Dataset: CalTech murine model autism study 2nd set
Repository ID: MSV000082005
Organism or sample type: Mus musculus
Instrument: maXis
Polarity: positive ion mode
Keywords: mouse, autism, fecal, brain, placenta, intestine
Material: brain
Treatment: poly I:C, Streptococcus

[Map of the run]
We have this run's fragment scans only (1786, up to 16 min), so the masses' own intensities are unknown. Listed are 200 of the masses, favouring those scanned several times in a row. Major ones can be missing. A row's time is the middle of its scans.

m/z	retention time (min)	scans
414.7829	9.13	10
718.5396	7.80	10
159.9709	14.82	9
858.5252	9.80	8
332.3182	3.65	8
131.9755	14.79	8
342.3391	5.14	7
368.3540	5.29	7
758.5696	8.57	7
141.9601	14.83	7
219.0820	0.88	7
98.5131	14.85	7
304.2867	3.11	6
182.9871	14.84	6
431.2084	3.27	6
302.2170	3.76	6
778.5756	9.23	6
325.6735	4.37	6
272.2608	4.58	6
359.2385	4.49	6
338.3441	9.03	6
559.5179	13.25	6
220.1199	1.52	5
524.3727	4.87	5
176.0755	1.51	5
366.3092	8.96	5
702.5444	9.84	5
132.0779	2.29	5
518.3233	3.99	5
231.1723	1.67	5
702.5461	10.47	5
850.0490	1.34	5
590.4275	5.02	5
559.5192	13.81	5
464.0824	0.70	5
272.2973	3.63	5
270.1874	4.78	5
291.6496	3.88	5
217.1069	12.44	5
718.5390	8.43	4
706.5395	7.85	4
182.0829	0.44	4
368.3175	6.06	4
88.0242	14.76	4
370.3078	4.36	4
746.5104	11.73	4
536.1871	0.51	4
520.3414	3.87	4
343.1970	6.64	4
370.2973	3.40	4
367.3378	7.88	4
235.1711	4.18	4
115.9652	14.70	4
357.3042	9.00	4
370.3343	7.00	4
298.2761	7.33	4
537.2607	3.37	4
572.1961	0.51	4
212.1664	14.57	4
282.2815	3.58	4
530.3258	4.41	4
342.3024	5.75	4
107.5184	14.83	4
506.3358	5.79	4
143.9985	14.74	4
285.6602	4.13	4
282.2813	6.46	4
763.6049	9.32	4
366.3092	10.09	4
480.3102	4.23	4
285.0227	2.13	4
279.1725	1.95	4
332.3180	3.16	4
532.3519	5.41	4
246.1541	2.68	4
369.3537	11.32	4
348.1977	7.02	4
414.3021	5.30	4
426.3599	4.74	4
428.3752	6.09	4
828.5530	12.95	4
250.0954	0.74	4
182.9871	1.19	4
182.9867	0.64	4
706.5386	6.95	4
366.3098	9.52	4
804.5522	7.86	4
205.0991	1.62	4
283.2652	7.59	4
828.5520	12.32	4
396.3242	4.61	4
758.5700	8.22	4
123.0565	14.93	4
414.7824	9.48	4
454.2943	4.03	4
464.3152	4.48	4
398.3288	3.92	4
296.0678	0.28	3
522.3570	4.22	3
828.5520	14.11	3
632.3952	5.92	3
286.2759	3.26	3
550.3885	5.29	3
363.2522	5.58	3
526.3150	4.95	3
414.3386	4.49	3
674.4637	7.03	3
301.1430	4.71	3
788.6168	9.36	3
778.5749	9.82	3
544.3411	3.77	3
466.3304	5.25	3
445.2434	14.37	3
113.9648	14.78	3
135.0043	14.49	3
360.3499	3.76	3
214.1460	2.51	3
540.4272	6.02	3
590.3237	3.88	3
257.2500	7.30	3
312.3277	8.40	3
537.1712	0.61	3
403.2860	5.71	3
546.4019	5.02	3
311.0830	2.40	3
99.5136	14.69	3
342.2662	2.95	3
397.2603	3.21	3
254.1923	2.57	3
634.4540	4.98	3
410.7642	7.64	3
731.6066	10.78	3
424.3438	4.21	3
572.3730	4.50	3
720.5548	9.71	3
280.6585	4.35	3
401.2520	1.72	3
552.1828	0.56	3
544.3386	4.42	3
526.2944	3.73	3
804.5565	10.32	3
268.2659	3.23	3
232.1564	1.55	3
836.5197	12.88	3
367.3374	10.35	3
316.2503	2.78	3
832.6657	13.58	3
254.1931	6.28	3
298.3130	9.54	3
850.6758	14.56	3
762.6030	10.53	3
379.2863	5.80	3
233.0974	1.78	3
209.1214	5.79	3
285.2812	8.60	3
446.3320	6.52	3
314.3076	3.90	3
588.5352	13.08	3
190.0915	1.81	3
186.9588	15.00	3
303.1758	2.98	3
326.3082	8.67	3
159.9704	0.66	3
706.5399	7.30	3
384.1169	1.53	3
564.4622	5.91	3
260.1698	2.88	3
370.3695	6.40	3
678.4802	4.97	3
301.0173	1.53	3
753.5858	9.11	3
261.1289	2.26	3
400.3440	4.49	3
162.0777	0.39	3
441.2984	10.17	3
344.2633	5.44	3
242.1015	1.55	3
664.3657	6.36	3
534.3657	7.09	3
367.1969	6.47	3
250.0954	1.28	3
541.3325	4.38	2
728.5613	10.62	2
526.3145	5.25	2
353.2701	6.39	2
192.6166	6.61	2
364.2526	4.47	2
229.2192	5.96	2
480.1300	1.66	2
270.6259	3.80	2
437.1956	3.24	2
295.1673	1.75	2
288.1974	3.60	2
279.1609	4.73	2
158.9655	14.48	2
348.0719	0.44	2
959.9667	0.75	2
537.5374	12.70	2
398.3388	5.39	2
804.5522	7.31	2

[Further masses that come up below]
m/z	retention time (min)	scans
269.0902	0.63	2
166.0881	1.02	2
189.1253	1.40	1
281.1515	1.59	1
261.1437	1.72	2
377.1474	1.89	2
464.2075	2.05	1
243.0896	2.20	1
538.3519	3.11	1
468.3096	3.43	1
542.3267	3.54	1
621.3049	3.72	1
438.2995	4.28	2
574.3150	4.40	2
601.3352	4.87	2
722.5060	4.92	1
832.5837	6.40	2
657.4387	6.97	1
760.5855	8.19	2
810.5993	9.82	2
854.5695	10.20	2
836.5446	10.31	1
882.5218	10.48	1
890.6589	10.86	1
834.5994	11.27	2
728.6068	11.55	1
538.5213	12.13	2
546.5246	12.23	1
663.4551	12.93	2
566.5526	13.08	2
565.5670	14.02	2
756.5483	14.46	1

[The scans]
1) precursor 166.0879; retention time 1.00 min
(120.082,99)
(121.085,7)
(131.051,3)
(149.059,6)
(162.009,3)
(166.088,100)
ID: C9H11NO2, seen as [M+H]+; assigned to Phenylalanine, NC(Cc1ccccc1)C(=O)O. Likely class: Carboxylic acids and derivatives.
Assigned peaks:
  m/z 120.082 C8H10N+ phenylalanine immonium
  m/z 149.059 C9H9O2+ (loss of NH3)
  m/z 166.088 C9H12NO2+ (precursor)
Possible structures for C9H11NO2 [M+H]+ (probability):
  Phenylalanine, NC(Cc1ccccc1)C(=O)O (0.93)
  something else (0.07)

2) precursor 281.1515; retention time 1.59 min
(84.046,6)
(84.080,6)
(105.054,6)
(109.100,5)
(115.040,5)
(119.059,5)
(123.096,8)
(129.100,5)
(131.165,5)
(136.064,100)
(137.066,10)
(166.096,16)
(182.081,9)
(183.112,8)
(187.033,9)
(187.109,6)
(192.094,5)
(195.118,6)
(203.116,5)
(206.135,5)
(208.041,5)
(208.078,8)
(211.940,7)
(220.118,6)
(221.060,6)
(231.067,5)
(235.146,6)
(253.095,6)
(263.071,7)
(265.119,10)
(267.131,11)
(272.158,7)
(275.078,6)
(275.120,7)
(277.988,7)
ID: [M+H]+ of C14H20N2O4; a weak lead is Tyrosyl-Valine, CC(C)C(NC(=O)C(N)Cc1ccc(O)cc1)C(=O)O or something close to it. This scan alone may not settle the call.
Assigned peaks:
  m/z 84.046 C4H6NO+
  m/z 84.080 C5H10N+
  m/z 105.054 C4H9O3+
  m/z 115.040 C5H7O3+
  m/z 119.059 C7H7N2+
  m/z 182.081 C9H12NO3+ (loss of C5H9NO)
  m/z 183.112 C9H15N2O2+ (loss of C5H6O2)
  m/z 187.109 C8H15N2O3+ (loss of C6H6O)
  m/z 235.146 C13H19N2O2+ (loss of CH2O2)
  m/z 265.119 C13H17N2O4+ (loss of CH4)
Possible structures for C14H20N2O4 [M+H]+ (probability):
  Tyrosyl-Valine, CC(C)C(NC(=O)C(N)Cc1ccc(O)cc1)C(=O)O (0.16)
  CCCC(NC(=O)C(N)Cc1ccc(O)cc1)C(=O)O (in silico) (0.03)
  something else (0.81)

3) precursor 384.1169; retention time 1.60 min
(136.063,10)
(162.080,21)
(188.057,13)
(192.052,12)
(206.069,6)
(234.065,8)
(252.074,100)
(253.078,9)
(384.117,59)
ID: Neutral formula C14H17N5O8 ([M+H]+); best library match S-N6-succinyladenosine, SMILES O=C(O)CC(Nc1ncnc2c1ncn2C1OC(CO)C(O)C1O)C(=O)O. (Nucleosides, nucleotides, and analogues / Purine nucleosides).
Assigned peaks:
  m/z 252.074 C9H10N5O4+ (*n1cnc2c(NC(CC(=O)O)C(=O)O)ncnc21)
  m/z 384.117 C14H18N5O8+ (precursor)

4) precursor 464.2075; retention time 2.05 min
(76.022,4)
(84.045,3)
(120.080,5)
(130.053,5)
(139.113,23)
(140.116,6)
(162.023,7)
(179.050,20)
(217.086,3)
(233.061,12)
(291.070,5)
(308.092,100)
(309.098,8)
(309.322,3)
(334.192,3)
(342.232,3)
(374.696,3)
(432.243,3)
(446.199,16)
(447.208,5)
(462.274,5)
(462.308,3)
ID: Likely 4-hydroxynonenal glutathione, CCCCCC(O)C(CC=O)SCC(NC(=O)CCC(N)C(=O)O)C(=O)NCC(=O)O or a close isomer (C19H33N3O8S, [M+H]+). Likely class: Carboxylic acids and derivatives.
Assigned peaks:
  m/z 76.022 C2H6NS+
  m/z 120.080 C8H10N+
  m/z 139.113 C9H15O+
  m/z 162.023 C5H8NO3S+
  m/z 308.092 C10H18N3O6S+
  m/z 446.199 C19H32N3O7S+ (loss of H2O)

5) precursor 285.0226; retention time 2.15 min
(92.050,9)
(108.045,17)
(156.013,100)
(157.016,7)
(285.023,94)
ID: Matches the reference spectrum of Sulfachloropyridazine. Formula C10H9ClN4O2S, ion [M+H]+, structure Nc1ccc(S(=O)(=O)Nc2ccc(Cl)nn2)cc1. Alternative with the same formula: Sulfaclozine (Nc1ccc(S(=O)(=O)Nc2cncc(Cl)n2)cc1). Belongs to Benzenoids > Benzene and substituted derivatives.
Assigned peaks:
  m/z 92.050 C6H6N+
  m/z 108.045 C6H6NO+
  m/z 156.013 C6H6NO2S+
  m/z 285.023 C10H10ClN4O2S+ (precursor)

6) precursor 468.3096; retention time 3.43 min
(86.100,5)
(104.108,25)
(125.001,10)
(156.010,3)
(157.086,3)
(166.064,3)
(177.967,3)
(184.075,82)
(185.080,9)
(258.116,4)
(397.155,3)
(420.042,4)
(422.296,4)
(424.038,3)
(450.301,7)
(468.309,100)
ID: LPC 14:0, C22H46NO7P, [M+H]+; lysophosphatidylcholine by its class-specific fragments. Branching and the place of the chain on the backbone are not determined.
Assigned peaks:
  m/z 104.108 C5H14NO+
  m/z 125.001 C2H6O4P+
  m/z 450.301 C22H45NO6P+ (loss of H2O)
  m/z 468.309 C22H47NO7P+ (precursor)

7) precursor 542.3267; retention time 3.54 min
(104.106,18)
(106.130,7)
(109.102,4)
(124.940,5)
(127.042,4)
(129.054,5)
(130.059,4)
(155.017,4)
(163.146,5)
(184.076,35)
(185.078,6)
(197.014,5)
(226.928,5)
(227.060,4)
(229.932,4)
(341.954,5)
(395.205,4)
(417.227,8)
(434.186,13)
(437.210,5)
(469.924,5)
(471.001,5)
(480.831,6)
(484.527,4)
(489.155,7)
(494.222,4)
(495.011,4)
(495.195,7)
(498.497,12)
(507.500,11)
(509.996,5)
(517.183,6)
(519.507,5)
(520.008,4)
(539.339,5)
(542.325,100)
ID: Lipid: LPC 20:5 (C28H48NO7P, [M+H]+).
Assigned peaks:
  m/z 104.106 C5H14NO+
  m/z 109.102 C8H13+
  m/z 129.054 C6H9O3+
  m/z 542.325 C28H49NO7P+ (precursor)

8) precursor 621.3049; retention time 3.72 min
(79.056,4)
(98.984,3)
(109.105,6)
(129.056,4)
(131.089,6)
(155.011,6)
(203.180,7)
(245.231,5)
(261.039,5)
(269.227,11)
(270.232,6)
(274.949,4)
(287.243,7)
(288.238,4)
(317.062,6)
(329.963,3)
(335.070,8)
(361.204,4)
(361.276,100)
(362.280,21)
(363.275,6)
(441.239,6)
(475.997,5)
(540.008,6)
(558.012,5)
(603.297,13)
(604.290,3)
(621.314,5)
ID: Probably LPI 20:4, C29H49O12P, as [M+H]+.
Assigned peaks:
  m/z 79.056 C6H7+
  m/z 129.056 C6H9O3+
  m/z 155.011 C3H8O5P+
  m/z 203.180 C15H23+
  m/z 269.227 C20H29+
  m/z 361.276 C23H37O3+
  m/z 363.275 C19H39O6+
  m/z 603.297 C29H48O11P+ (loss of H2O)
  m/z 621.314 C29H50O12P+ (precursor)

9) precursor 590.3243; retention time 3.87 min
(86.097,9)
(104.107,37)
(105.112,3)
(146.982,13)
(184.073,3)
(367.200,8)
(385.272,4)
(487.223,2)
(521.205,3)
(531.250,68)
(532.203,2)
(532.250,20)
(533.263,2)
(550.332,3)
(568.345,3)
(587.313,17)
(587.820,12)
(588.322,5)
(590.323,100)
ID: Probably LPC 22:6, C30H50NO7P, as [M+Na]+.
Assigned peaks:
  m/z 86.097 C5H12N+
  m/z 104.107 C5H14NO+
  m/z 146.982 C2H5NaO4P+
  m/z 531.250 C27H41NaO7P+ (loss of C3H9N)
  m/z 532.250 C26H40NNaO7P+ (loss of C4H10)
  m/z 590.323 C30H50NNaO7P+ (precursor)

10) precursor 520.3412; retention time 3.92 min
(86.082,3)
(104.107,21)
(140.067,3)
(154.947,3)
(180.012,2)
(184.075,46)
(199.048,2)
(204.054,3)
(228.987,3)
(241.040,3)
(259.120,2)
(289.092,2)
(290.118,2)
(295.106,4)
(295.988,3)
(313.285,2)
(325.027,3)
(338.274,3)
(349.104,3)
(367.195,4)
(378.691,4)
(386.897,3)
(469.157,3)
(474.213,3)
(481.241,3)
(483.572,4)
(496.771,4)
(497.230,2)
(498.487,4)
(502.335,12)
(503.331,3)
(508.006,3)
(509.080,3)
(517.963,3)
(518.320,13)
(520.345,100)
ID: Lipid: LPC 18:2 (C26H50NO7P, [M+H]+).
Assigned peaks:
  m/z 104.107 C5H14NO+
  m/z 290.118 C12H21NO5P+
  m/z 338.274 C20H36NO3+
  m/z 502.335 C26H49NO6P+ (loss of H2O)
  m/z 520.345 C26H51NO7P+ (precursor)

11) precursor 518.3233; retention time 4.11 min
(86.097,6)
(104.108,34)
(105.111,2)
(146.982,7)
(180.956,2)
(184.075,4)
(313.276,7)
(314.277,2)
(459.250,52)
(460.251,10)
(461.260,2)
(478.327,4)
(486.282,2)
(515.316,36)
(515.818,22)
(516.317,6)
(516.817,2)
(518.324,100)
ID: Probably LPC 16:0, C24H50NO7P, as [M+Na]+.
Assigned peaks:
  m/z 86.097 C5H12N+
  m/z 104.108 C5H14NO+
  m/z 146.982 C2H5NaO4P+
  m/z 313.276 C19H37O3+
  m/z 459.250 C21H41NaO7P+ (loss of C3H9N)
  m/z 460.251 C20H40NNaO7P+ (loss of C4H10)
  m/z 518.324 C24H50NNaO7P+ (precursor)

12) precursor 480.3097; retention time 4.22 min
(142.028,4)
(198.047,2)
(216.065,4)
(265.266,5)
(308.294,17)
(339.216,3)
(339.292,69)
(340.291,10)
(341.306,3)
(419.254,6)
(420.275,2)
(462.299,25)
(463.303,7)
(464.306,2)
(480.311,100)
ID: Lipid: LPE 18:1 (C23H46NO7P, [M+H]+). The chain is known only by its carbons and double bonds.
Assigned peaks:
  m/z 142.028 C2H9NO4P+
  m/z 308.294 C20H38NO+
  m/z 339.292 C21H39O3+
  m/z 341.306 C21H41O3+
  m/z 419.254 C21H40O6P+ (loss of C2H7NO)
  m/z 462.299 C23H45NO6P+ (loss of H2O)
  m/z 480.311 C23H47NO7P+ (precursor)

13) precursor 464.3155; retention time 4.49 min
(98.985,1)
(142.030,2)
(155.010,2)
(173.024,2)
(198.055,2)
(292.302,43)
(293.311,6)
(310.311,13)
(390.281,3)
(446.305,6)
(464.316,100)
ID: [M+H]+ of C23H46NO6P. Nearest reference: LPE O-18:2; the fit is partial.
Assigned peaks:
  m/z 155.010 C3H8O5P+
  m/z 292.302 C20H38N+
  m/z 310.311 C20H40NO+
  m/z 390.281 C20H41NO4P+ (loss of C3H6O2)
  m/z 446.305 C23H45NO5P+ (loss of H2O)
  m/z 464.316 C23H47NO6P+ (precursor)

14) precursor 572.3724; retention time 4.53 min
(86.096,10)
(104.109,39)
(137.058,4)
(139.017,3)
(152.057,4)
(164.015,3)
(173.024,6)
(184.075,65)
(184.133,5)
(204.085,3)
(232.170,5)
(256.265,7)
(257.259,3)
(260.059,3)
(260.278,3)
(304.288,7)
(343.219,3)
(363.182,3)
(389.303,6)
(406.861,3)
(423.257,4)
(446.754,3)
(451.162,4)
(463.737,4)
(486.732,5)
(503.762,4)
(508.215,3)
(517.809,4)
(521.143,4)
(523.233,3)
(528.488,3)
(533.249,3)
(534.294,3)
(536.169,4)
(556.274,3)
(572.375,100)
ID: [M+H]+ of LPC 22:4, C30H54NO7P (rule-based lipid annotation). The chain is known only by its carbons and double bonds.
Assigned peaks:
  m/z 86.096 C5H12N+
  m/z 104.109 C5H14NO+
  m/z 184.133 C10H18NO2+
  m/z 232.170 C15H22NO+
  m/z 256.265 C16H34NO+
  m/z 304.288 C17H38NO3+
  m/z 572.375 C30H55NO7P+ (precursor)

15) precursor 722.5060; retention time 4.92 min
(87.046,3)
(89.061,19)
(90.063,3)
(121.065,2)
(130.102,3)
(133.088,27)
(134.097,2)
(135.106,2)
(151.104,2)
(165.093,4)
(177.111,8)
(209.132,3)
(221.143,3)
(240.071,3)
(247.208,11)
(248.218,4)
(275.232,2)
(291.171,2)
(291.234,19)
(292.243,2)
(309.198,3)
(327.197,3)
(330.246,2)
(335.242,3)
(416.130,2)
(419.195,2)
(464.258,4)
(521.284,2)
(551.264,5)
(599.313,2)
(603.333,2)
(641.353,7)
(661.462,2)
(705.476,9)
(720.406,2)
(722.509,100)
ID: [M+NH4]+ of C37H68O12, probably CCCCCCCCCc1ccc(OCCOCCOCCOCCOCCOCCOCCOCCOCCOCCOCCO)cc1.
Assigned peaks:
  m/z 87.046 C4H7O2+
  m/z 89.061 C4H9O2+ (*CCOCCO)
  m/z 121.065 C8H9O+
  m/z 133.088 C6H13O3+ (*CCOCCOCCO)
  m/z 165.093 C10H13O2+
  m/z 177.111 C8H17O4+ (*CCOCCOCCOCCO)
  m/z 209.132 C16H17+
  m/z 240.071 C7H14NO8+
  m/z 247.208 C17H27O+ (*CCOc1ccc(CCCCCCCCC)cc1)
  m/z 291.234 C19H31O2+ (*CCOCCOc1ccc(CCCCCCCCC)cc1)
  m/z 327.197 C21H27O3+
  m/z 330.246 C21H32NO2+
  m/z 661.462 C35H65O11+ (loss of C2H7NO)
  m/z 705.476 C37H69O12+ (loss of NH3)
  m/z 722.509 C37H72NO12+ (precursor)
Possible structures for C37H68O12 [M+NH4]+ (probability):
  CCCCCCCCCc1ccc(OCCOCCOCCOCCOCCOCCOCCOCCOCCOCCOCCO)cc1 (0.70)
  CCCCCCC(C)(C)c1ccc(OCCOCCOCCOCCOCCOCCOCCOCCOCCOCCOCCO)cc1 (0.06)
  CCCCCC(C)(CC)c1ccc(OCCOCCOCCOCCOCCOCCOCCOCCOCCOCCOCCO)cc1 (0.03)
  something else (0.21)

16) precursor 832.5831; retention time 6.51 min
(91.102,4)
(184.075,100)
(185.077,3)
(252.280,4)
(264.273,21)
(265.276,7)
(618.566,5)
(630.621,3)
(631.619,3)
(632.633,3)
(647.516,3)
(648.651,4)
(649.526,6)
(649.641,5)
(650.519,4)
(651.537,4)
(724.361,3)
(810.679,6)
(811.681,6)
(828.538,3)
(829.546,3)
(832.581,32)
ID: Fragments are those of a phosphatidylcholine. Mass fits PC 40:7, C48H82NO8P, as [M+H]+.
Assigned peaks:
  m/z 264.273 C18H34N+
  m/z 648.651 C46H82N+
  m/z 832.581 C48H83NO8P+ (precursor)

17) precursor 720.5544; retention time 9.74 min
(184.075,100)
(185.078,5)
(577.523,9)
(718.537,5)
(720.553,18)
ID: Lipid: PC 31:0 (C39H78NO8P, [M+H]+). Sum composition; the individual chains are not resolved.
Assigned peaks:
  m/z 577.523 C37H69O4+
  m/z 720.553 C39H79NO8P+ (precursor)

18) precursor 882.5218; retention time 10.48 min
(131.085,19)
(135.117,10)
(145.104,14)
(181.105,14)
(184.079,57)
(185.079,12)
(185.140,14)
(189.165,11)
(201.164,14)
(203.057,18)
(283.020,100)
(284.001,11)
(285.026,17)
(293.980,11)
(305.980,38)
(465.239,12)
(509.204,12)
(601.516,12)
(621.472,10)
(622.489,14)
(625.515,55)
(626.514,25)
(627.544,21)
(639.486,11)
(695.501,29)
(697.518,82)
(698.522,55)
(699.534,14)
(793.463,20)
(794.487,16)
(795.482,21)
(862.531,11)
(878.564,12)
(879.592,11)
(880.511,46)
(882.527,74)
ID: Tentatively the lipid PS 44:11 (C50H76NO10P, [M+H]+). This scan alone may not settle the call.
Assigned peaks:
  m/z 131.085 C10H11+
  m/z 135.117 C10H15+
  m/z 189.165 C14H21+
  m/z 201.164 C15H21+
  m/z 203.057 C8H11O6+
  m/z 627.544 C41H71O4+
  m/z 793.463 C50H66O6P+
  m/z 882.527 C50H77NO10P+ (precursor)

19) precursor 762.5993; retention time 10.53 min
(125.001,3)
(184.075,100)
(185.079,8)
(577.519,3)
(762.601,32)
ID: Lipid: PC 34:0 (C42H84NO8P, [M+H]+). Sum composition; the individual chains are not resolved.

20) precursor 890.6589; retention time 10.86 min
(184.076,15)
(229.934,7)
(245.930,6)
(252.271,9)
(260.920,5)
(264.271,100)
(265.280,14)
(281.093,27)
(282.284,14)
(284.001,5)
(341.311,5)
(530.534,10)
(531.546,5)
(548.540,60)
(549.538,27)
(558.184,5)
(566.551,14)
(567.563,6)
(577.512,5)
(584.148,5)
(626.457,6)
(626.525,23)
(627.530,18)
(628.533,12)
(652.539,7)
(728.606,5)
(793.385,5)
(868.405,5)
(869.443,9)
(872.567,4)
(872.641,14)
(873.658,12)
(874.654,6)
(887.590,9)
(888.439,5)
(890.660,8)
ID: Probably Hex2Cer 36:1;O2, C48H91NO13, as [M+H]+.
Assigned peaks:
  m/z 184.076 C12H10NO+
  m/z 252.271 C17H34N+
  m/z 264.271 C18H34N+
  m/z 282.284 C18H36NO+
  m/z 530.534 C36H68NO+
  m/z 548.540 C36H70NO2+
  m/z 566.551 C36H72NO3+
  m/z 577.512 C33H69O7+
  m/z 626.457 C31H64NO11+
  m/z 627.530 C37H71O7+
  m/z 652.539 C35H74NO9+
  m/z 728.606 C42H82NO8+
  m/z 872.641 C48H90NO12+ (loss of H2O)
  m/z 890.660 C48H92NO13+ (precursor)

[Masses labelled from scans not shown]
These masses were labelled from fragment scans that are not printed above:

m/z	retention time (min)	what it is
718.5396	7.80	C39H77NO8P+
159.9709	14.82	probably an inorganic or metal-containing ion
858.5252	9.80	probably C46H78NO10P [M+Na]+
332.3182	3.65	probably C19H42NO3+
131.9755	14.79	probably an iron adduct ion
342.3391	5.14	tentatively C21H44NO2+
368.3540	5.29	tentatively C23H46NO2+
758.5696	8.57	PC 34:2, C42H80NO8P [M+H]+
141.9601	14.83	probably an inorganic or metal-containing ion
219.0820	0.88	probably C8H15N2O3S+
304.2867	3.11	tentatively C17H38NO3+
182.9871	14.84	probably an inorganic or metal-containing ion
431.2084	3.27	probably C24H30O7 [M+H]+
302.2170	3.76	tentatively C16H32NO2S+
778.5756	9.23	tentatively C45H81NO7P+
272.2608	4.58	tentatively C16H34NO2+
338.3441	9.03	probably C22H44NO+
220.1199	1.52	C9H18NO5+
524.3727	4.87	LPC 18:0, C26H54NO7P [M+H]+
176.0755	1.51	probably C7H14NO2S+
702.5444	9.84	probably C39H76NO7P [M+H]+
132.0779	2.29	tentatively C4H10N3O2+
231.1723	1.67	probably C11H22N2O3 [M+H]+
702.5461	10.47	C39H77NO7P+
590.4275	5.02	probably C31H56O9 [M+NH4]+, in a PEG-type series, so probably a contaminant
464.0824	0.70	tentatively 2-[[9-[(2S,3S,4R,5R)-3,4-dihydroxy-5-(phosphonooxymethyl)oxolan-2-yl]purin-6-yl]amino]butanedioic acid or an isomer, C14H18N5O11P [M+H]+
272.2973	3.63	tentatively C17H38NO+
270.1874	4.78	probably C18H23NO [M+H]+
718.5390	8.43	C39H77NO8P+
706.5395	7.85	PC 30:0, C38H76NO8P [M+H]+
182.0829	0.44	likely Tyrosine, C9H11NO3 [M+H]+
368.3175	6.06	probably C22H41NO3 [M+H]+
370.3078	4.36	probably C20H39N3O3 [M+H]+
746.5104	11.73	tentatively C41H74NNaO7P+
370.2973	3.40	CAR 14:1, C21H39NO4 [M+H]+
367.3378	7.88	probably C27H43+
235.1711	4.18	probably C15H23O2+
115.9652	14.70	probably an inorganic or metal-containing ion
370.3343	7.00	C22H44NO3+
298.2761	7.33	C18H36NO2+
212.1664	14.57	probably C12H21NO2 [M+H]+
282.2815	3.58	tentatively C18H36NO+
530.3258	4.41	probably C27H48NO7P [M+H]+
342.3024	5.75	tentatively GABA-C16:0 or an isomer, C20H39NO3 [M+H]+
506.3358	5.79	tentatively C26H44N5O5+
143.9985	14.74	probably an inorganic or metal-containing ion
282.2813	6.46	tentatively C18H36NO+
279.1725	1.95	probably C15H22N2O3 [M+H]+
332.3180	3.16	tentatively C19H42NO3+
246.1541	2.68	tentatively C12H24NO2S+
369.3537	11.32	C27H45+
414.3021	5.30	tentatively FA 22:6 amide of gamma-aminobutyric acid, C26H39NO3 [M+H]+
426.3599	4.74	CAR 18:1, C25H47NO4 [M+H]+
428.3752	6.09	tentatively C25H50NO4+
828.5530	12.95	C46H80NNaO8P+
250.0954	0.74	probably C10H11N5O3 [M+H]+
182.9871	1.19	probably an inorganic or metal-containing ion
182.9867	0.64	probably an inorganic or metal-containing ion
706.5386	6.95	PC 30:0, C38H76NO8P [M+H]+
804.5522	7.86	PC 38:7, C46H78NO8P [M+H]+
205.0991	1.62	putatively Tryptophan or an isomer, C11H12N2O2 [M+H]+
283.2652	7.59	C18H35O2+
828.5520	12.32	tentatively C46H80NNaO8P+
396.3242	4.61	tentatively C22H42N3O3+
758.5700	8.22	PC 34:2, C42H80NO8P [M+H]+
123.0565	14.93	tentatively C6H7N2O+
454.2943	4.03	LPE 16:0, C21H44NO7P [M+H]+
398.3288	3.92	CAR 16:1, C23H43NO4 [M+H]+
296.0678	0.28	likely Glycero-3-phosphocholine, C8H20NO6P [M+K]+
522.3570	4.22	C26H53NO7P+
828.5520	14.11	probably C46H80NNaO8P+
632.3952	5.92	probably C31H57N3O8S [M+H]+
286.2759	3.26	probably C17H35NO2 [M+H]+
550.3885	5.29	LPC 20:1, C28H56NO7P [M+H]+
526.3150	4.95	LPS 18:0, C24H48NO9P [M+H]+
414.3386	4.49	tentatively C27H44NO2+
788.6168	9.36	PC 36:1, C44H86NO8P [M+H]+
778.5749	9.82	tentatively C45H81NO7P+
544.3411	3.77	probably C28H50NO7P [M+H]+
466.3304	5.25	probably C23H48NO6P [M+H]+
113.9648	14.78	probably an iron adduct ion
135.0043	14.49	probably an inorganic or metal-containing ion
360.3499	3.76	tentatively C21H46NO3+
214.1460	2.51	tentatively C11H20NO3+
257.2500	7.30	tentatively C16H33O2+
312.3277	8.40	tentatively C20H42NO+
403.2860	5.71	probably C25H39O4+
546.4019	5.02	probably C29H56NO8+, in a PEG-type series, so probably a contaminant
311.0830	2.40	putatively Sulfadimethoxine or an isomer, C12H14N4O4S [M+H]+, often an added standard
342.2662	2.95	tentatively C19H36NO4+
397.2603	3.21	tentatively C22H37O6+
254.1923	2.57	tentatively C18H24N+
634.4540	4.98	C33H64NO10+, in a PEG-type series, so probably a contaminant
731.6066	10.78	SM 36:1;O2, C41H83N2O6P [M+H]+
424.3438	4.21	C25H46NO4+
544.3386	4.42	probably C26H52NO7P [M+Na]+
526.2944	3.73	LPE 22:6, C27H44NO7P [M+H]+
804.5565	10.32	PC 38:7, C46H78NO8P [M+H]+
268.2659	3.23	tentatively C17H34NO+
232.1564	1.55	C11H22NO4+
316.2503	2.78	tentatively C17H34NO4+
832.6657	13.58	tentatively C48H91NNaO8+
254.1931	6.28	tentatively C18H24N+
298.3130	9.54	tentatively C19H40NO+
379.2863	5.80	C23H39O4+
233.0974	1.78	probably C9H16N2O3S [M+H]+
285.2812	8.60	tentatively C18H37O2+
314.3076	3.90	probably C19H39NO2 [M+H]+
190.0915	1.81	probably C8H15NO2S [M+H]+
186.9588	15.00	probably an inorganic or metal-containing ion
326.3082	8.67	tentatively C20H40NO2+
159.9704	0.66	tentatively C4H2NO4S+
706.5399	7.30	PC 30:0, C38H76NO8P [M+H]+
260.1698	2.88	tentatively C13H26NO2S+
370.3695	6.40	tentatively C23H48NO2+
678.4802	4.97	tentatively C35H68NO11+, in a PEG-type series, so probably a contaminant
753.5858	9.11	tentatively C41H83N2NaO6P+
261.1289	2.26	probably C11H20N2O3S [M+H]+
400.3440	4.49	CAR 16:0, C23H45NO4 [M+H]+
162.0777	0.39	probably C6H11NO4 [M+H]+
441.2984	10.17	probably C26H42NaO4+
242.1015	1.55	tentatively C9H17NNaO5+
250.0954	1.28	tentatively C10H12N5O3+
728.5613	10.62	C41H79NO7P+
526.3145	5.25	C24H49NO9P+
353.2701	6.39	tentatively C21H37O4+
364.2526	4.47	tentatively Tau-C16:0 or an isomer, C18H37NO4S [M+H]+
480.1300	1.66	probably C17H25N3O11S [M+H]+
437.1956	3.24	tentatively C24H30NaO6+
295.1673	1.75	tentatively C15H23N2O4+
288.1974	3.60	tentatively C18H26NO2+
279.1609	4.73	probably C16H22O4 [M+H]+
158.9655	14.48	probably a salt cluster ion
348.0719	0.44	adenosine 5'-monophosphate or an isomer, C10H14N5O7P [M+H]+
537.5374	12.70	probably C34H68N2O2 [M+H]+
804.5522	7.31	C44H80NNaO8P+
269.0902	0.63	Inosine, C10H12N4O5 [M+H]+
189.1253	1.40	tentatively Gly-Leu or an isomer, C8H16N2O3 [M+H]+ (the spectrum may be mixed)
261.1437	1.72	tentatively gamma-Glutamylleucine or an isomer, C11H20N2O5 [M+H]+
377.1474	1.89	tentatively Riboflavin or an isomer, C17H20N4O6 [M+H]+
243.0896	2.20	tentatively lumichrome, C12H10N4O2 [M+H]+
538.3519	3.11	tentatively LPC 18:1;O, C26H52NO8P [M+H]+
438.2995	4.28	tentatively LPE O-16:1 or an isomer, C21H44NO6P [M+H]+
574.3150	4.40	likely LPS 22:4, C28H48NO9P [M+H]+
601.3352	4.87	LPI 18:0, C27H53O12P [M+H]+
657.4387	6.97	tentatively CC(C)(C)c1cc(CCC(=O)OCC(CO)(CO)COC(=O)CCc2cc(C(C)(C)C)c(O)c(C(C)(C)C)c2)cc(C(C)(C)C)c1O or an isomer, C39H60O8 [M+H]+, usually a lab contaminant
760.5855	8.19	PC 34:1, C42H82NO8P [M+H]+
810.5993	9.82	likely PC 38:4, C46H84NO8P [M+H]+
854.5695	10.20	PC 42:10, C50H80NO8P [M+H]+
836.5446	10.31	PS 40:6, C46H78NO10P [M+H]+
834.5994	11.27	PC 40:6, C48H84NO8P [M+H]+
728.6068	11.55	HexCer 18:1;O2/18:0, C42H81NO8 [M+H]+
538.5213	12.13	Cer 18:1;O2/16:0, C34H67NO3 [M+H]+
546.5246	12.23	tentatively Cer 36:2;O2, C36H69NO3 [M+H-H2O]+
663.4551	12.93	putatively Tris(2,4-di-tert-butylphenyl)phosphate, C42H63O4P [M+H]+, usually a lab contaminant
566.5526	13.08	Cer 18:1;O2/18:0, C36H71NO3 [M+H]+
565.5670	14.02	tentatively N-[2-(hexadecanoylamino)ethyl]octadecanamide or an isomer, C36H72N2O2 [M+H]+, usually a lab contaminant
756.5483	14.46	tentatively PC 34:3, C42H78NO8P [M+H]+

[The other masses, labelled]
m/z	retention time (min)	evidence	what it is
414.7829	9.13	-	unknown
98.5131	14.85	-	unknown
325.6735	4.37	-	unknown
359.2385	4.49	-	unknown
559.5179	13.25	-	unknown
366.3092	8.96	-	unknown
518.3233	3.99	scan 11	likely LPC 16:0, C24H50NO7P [M+Na]+
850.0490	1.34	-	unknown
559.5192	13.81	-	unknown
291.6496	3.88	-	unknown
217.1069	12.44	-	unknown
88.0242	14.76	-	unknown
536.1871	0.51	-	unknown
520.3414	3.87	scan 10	LPC 18:2, C26H50NO7P [M+H]+
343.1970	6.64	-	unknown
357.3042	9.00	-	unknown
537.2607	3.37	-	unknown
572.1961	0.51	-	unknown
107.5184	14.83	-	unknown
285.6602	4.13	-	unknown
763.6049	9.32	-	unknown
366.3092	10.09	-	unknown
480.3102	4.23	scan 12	LPE 18:1, C23H46NO7P [M+H]+
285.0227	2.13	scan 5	putatively Sulfachloropyridazine or an isomer, C10H9ClN4O2S [M+H]+, often an added standard
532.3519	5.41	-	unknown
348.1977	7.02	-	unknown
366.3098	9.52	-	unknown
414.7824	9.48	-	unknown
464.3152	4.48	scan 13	tentatively LPE O-18:2 or an isomer, C23H46NO6P [M+H]+
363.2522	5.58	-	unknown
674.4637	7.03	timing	probably [M+NH4]+ of the molecule that gives 657.4387 (C39H60O8), usually a lab contaminant
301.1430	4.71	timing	probably [M+Na]+ of the molecule that gives 279.1609 (C16H22O4)
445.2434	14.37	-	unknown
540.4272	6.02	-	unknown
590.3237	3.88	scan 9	likely LPC 22:6, C30H50NO7P [M+Na]+
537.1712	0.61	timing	probably [2M+H]+ of the molecule that gives 269.0902 (Inosine)
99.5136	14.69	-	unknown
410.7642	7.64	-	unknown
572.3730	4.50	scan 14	LPC 22:4, C30H54NO7P [M+H]+
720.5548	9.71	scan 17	PC 31:0, C39H78NO8P [M+H]+
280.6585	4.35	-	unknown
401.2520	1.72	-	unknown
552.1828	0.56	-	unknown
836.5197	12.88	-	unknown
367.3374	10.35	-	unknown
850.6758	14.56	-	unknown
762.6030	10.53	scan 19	PC 34:0, C42H84NO8P [M+H]+
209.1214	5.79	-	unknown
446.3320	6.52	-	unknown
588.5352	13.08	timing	probably [M+Na]+ of the molecule that gives 566.5526 (Cer 18:1;O2/18:0)
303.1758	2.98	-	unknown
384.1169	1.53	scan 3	putatively S-N6-succinyladenosine, C14H17N5O8 [M+H]+
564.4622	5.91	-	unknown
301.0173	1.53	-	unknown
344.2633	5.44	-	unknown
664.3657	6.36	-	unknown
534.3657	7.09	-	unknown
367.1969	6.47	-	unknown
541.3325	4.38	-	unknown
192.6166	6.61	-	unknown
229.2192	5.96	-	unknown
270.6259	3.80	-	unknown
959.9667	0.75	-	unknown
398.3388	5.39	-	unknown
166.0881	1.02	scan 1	Phenylalanine, C9H11NO2 [M+H]+
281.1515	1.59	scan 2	tentatively Tyrosyl-Valine or an isomer, C14H20N2O4 [M+H]+
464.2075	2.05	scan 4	likely 4-hydroxynonenal glutathione or an isomer, C19H33N3O8S [M+H]+
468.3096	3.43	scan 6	LPC 14:0, C22H46NO7P [M+H]+
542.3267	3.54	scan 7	LPC 20:5, C28H48NO7P [M+H]+
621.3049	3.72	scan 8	likely LPI 20:4, C29H49O12P [M+H]+
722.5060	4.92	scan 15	likely CCCCCCCCCc1ccc(OCCOCCOCCOCCOCCOCCOCCOCCOCCOCCOCCO)cc1, C37H68O12 [M+NH4]+, usually a lab contaminant
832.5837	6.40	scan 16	PC 40:7, C48H82NO8P [M+H]+
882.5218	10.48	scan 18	tentatively PS 44:11, C50H76NO10P [M+H]+
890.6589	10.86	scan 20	likely Hex2Cer 36:1;O2, C48H91NO13 [M+H]+

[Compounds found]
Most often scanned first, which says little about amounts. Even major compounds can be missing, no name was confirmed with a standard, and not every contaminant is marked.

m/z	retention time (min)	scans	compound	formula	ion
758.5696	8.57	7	PC 34:2	C42H80NO8P	[M+H]+
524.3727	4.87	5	LPC 18:0	C26H54NO7P	[M+H]+
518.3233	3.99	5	likely LPC 16:0	C24H50NO7P	[M+Na]+
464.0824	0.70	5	tentatively 2-[[9-[(2S,3S,4R,5R)-3,4-dihydroxy-5-(phosphonooxymethyl)oxolan-2-yl]purin-6-yl]amino]butanedioic acid or an isomer	C14H18N5O11P	[M+H]+
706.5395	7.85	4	PC 30:0	C38H76NO8P	[M+H]+
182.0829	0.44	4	likely Tyrosine	C9H11NO3	[M+H]+
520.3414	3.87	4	LPC 18:2	C26H50NO7P	[M+H]+
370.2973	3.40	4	CAR 14:1	C21H39NO4	[M+H]+
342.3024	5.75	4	tentatively GABA-C16:0 or an isomer	C20H39NO3	[M+H]+
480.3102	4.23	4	LPE 18:1	C23H46NO7P	[M+H]+
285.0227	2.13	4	putatively Sulfachloropyridazine or an isomer, often an added standard	C10H9ClN4O2S	[M+H]+
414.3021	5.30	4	tentatively FA 22:6 amide of gamma-aminobutyric acid	C26H39NO3	[M+H]+
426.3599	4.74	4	CAR 18:1	C25H47NO4	[M+H]+
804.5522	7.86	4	PC 38:7	C46H78NO8P	[M+H]+
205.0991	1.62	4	putatively Tryptophan or an isomer	C11H12N2O2	[M+H]+
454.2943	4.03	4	LPE 16:0	C21H44NO7P	[M+H]+
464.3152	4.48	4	tentatively LPE O-18:2 or an isomer	C23H46NO6P	[M+H]+
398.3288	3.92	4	CAR 16:1	C23H43NO4	[M+H]+
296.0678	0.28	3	likely Glycero-3-phosphocholine	C8H20NO6P	[M+K]+
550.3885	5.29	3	LPC 20:1	C28H56NO7P	[M+H]+
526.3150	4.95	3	LPS 18:0	C24H48NO9P	[M+H]+
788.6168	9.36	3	PC 36:1	C44H86NO8P	[M+H]+
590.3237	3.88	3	likely LPC 22:6	C30H50NO7P	[M+Na]+
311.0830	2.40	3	putatively Sulfadimethoxine or an isomer, often an added standard	C12H14N4O4S	[M+H]+
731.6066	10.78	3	SM 36:1;O2	C41H83N2O6P	[M+H]+
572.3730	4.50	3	LPC 22:4	C30H54NO7P	[M+H]+
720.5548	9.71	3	PC 31:0	C39H78NO8P	[M+H]+
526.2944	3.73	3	LPE 22:6	C27H44NO7P	[M+H]+
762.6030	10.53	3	PC 34:0	C42H84NO8P	[M+H]+
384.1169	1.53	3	putatively S-N6-succinyladenosine	C14H17N5O8	[M+H]+
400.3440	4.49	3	CAR 16:0	C23H45NO4	[M+H]+
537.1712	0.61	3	Inosine	C10H12N4O5	probably [2M+H]+
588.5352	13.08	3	Cer 18:1;O2/18:0	C36H71NO3	probably [M+Na]+
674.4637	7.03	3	tentatively CC(C)(C)c1cc(CCC(=O)OCC(CO)(CO)COC(=O)CCc2cc(C(C)(C)C)c(O)c(C(C)(C)C)c2)cc(C(C)(C)C)c1O or an isomer, usually a lab contaminant	C39H60O8	probably [M+NH4]+
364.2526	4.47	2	tentatively Tau-C16:0 or an isomer	C18H37NO4S	[M+H]+
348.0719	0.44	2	adenosine 5'-monophosphate or an isomer	C10H14N5O7P	[M+H]+
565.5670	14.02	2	tentatively N-[2-(hexadecanoylamino)ethyl]octadecanamide or an isomer, usually a lab contaminant	C36H72N2O2	[M+H]+
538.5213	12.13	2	Cer 18:1;O2/16:0	C34H67NO3	[M+H]+
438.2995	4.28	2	tentatively LPE O-16:1 or an isomer	C21H44NO6P	[M+H]+
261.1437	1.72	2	tentatively gamma-Glutamylleucine or an isomer	C11H20N2O5	[M+H]+
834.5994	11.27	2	PC 40:6	C48H84NO8P	[M+H]+
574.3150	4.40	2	likely LPS 22:4	C28H48NO9P	[M+H]+
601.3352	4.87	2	LPI 18:0	C27H53O12P	[M+H]+
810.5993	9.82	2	likely PC 38:4	C46H84NO8P	[M+H]+
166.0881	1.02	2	Phenylalanine	C9H11NO2	[M+H]+
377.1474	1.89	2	tentatively Riboflavin or an isomer	C17H20N4O6	[M+H]+
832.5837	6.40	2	PC 40:7	C48H82NO8P	[M+H]+
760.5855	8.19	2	PC 34:1	C42H82NO8P	[M+H]+
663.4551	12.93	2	putatively Tris(2,4-di-tert-butylphenyl)phosphate, usually a lab contaminant	C42H63O4P	[M+H]+
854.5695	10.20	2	PC 42:10	C50H80NO8P	[M+H]+
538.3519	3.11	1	tentatively LPC 18:1;O	C26H52NO8P	[M+H]+
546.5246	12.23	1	tentatively Cer 36:2;O2	C36H69NO3	[M+H-H2O]+
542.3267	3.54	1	LPC 20:5	C28H48NO7P	[M+H]+
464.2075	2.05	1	likely 4-hydroxynonenal glutathione or an isomer	C19H33N3O8S	[M+H]+
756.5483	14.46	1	tentatively PC 34:3	C42H78NO8P	[M+H]+
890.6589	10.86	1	likely Hex2Cer 36:1;O2	C48H91NO13	[M+H]+
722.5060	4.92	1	likely CCCCCCCCCc1ccc(OCCOCCOCCOCCOCCOCCOCCOCCOCCOCCOCCO)cc1, usually a lab contaminant	C37H68O12	[M+NH4]+
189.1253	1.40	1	tentatively Gly-Leu or an isomer (the spectrum may be mixed)	C8H16N2O3	[M+H]+
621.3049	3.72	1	likely LPI 20:4	C29H49O12P	[M+H]+
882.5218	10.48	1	tentatively PS 44:11	C50H76NO10P	[M+H]+
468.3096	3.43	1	LPC 14:0	C22H46NO7P	[M+H]+
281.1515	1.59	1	tentatively Tyrosyl-Valine or an isomer	C14H20N2O4	[M+H]+
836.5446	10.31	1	PS 40:6	C46H78NO10P	[M+H]+
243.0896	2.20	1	tentatively lumichrome	C12H10N4O2	[M+H]+
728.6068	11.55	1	HexCer 18:1;O2/18:0	C42H81NO8	[M+H]+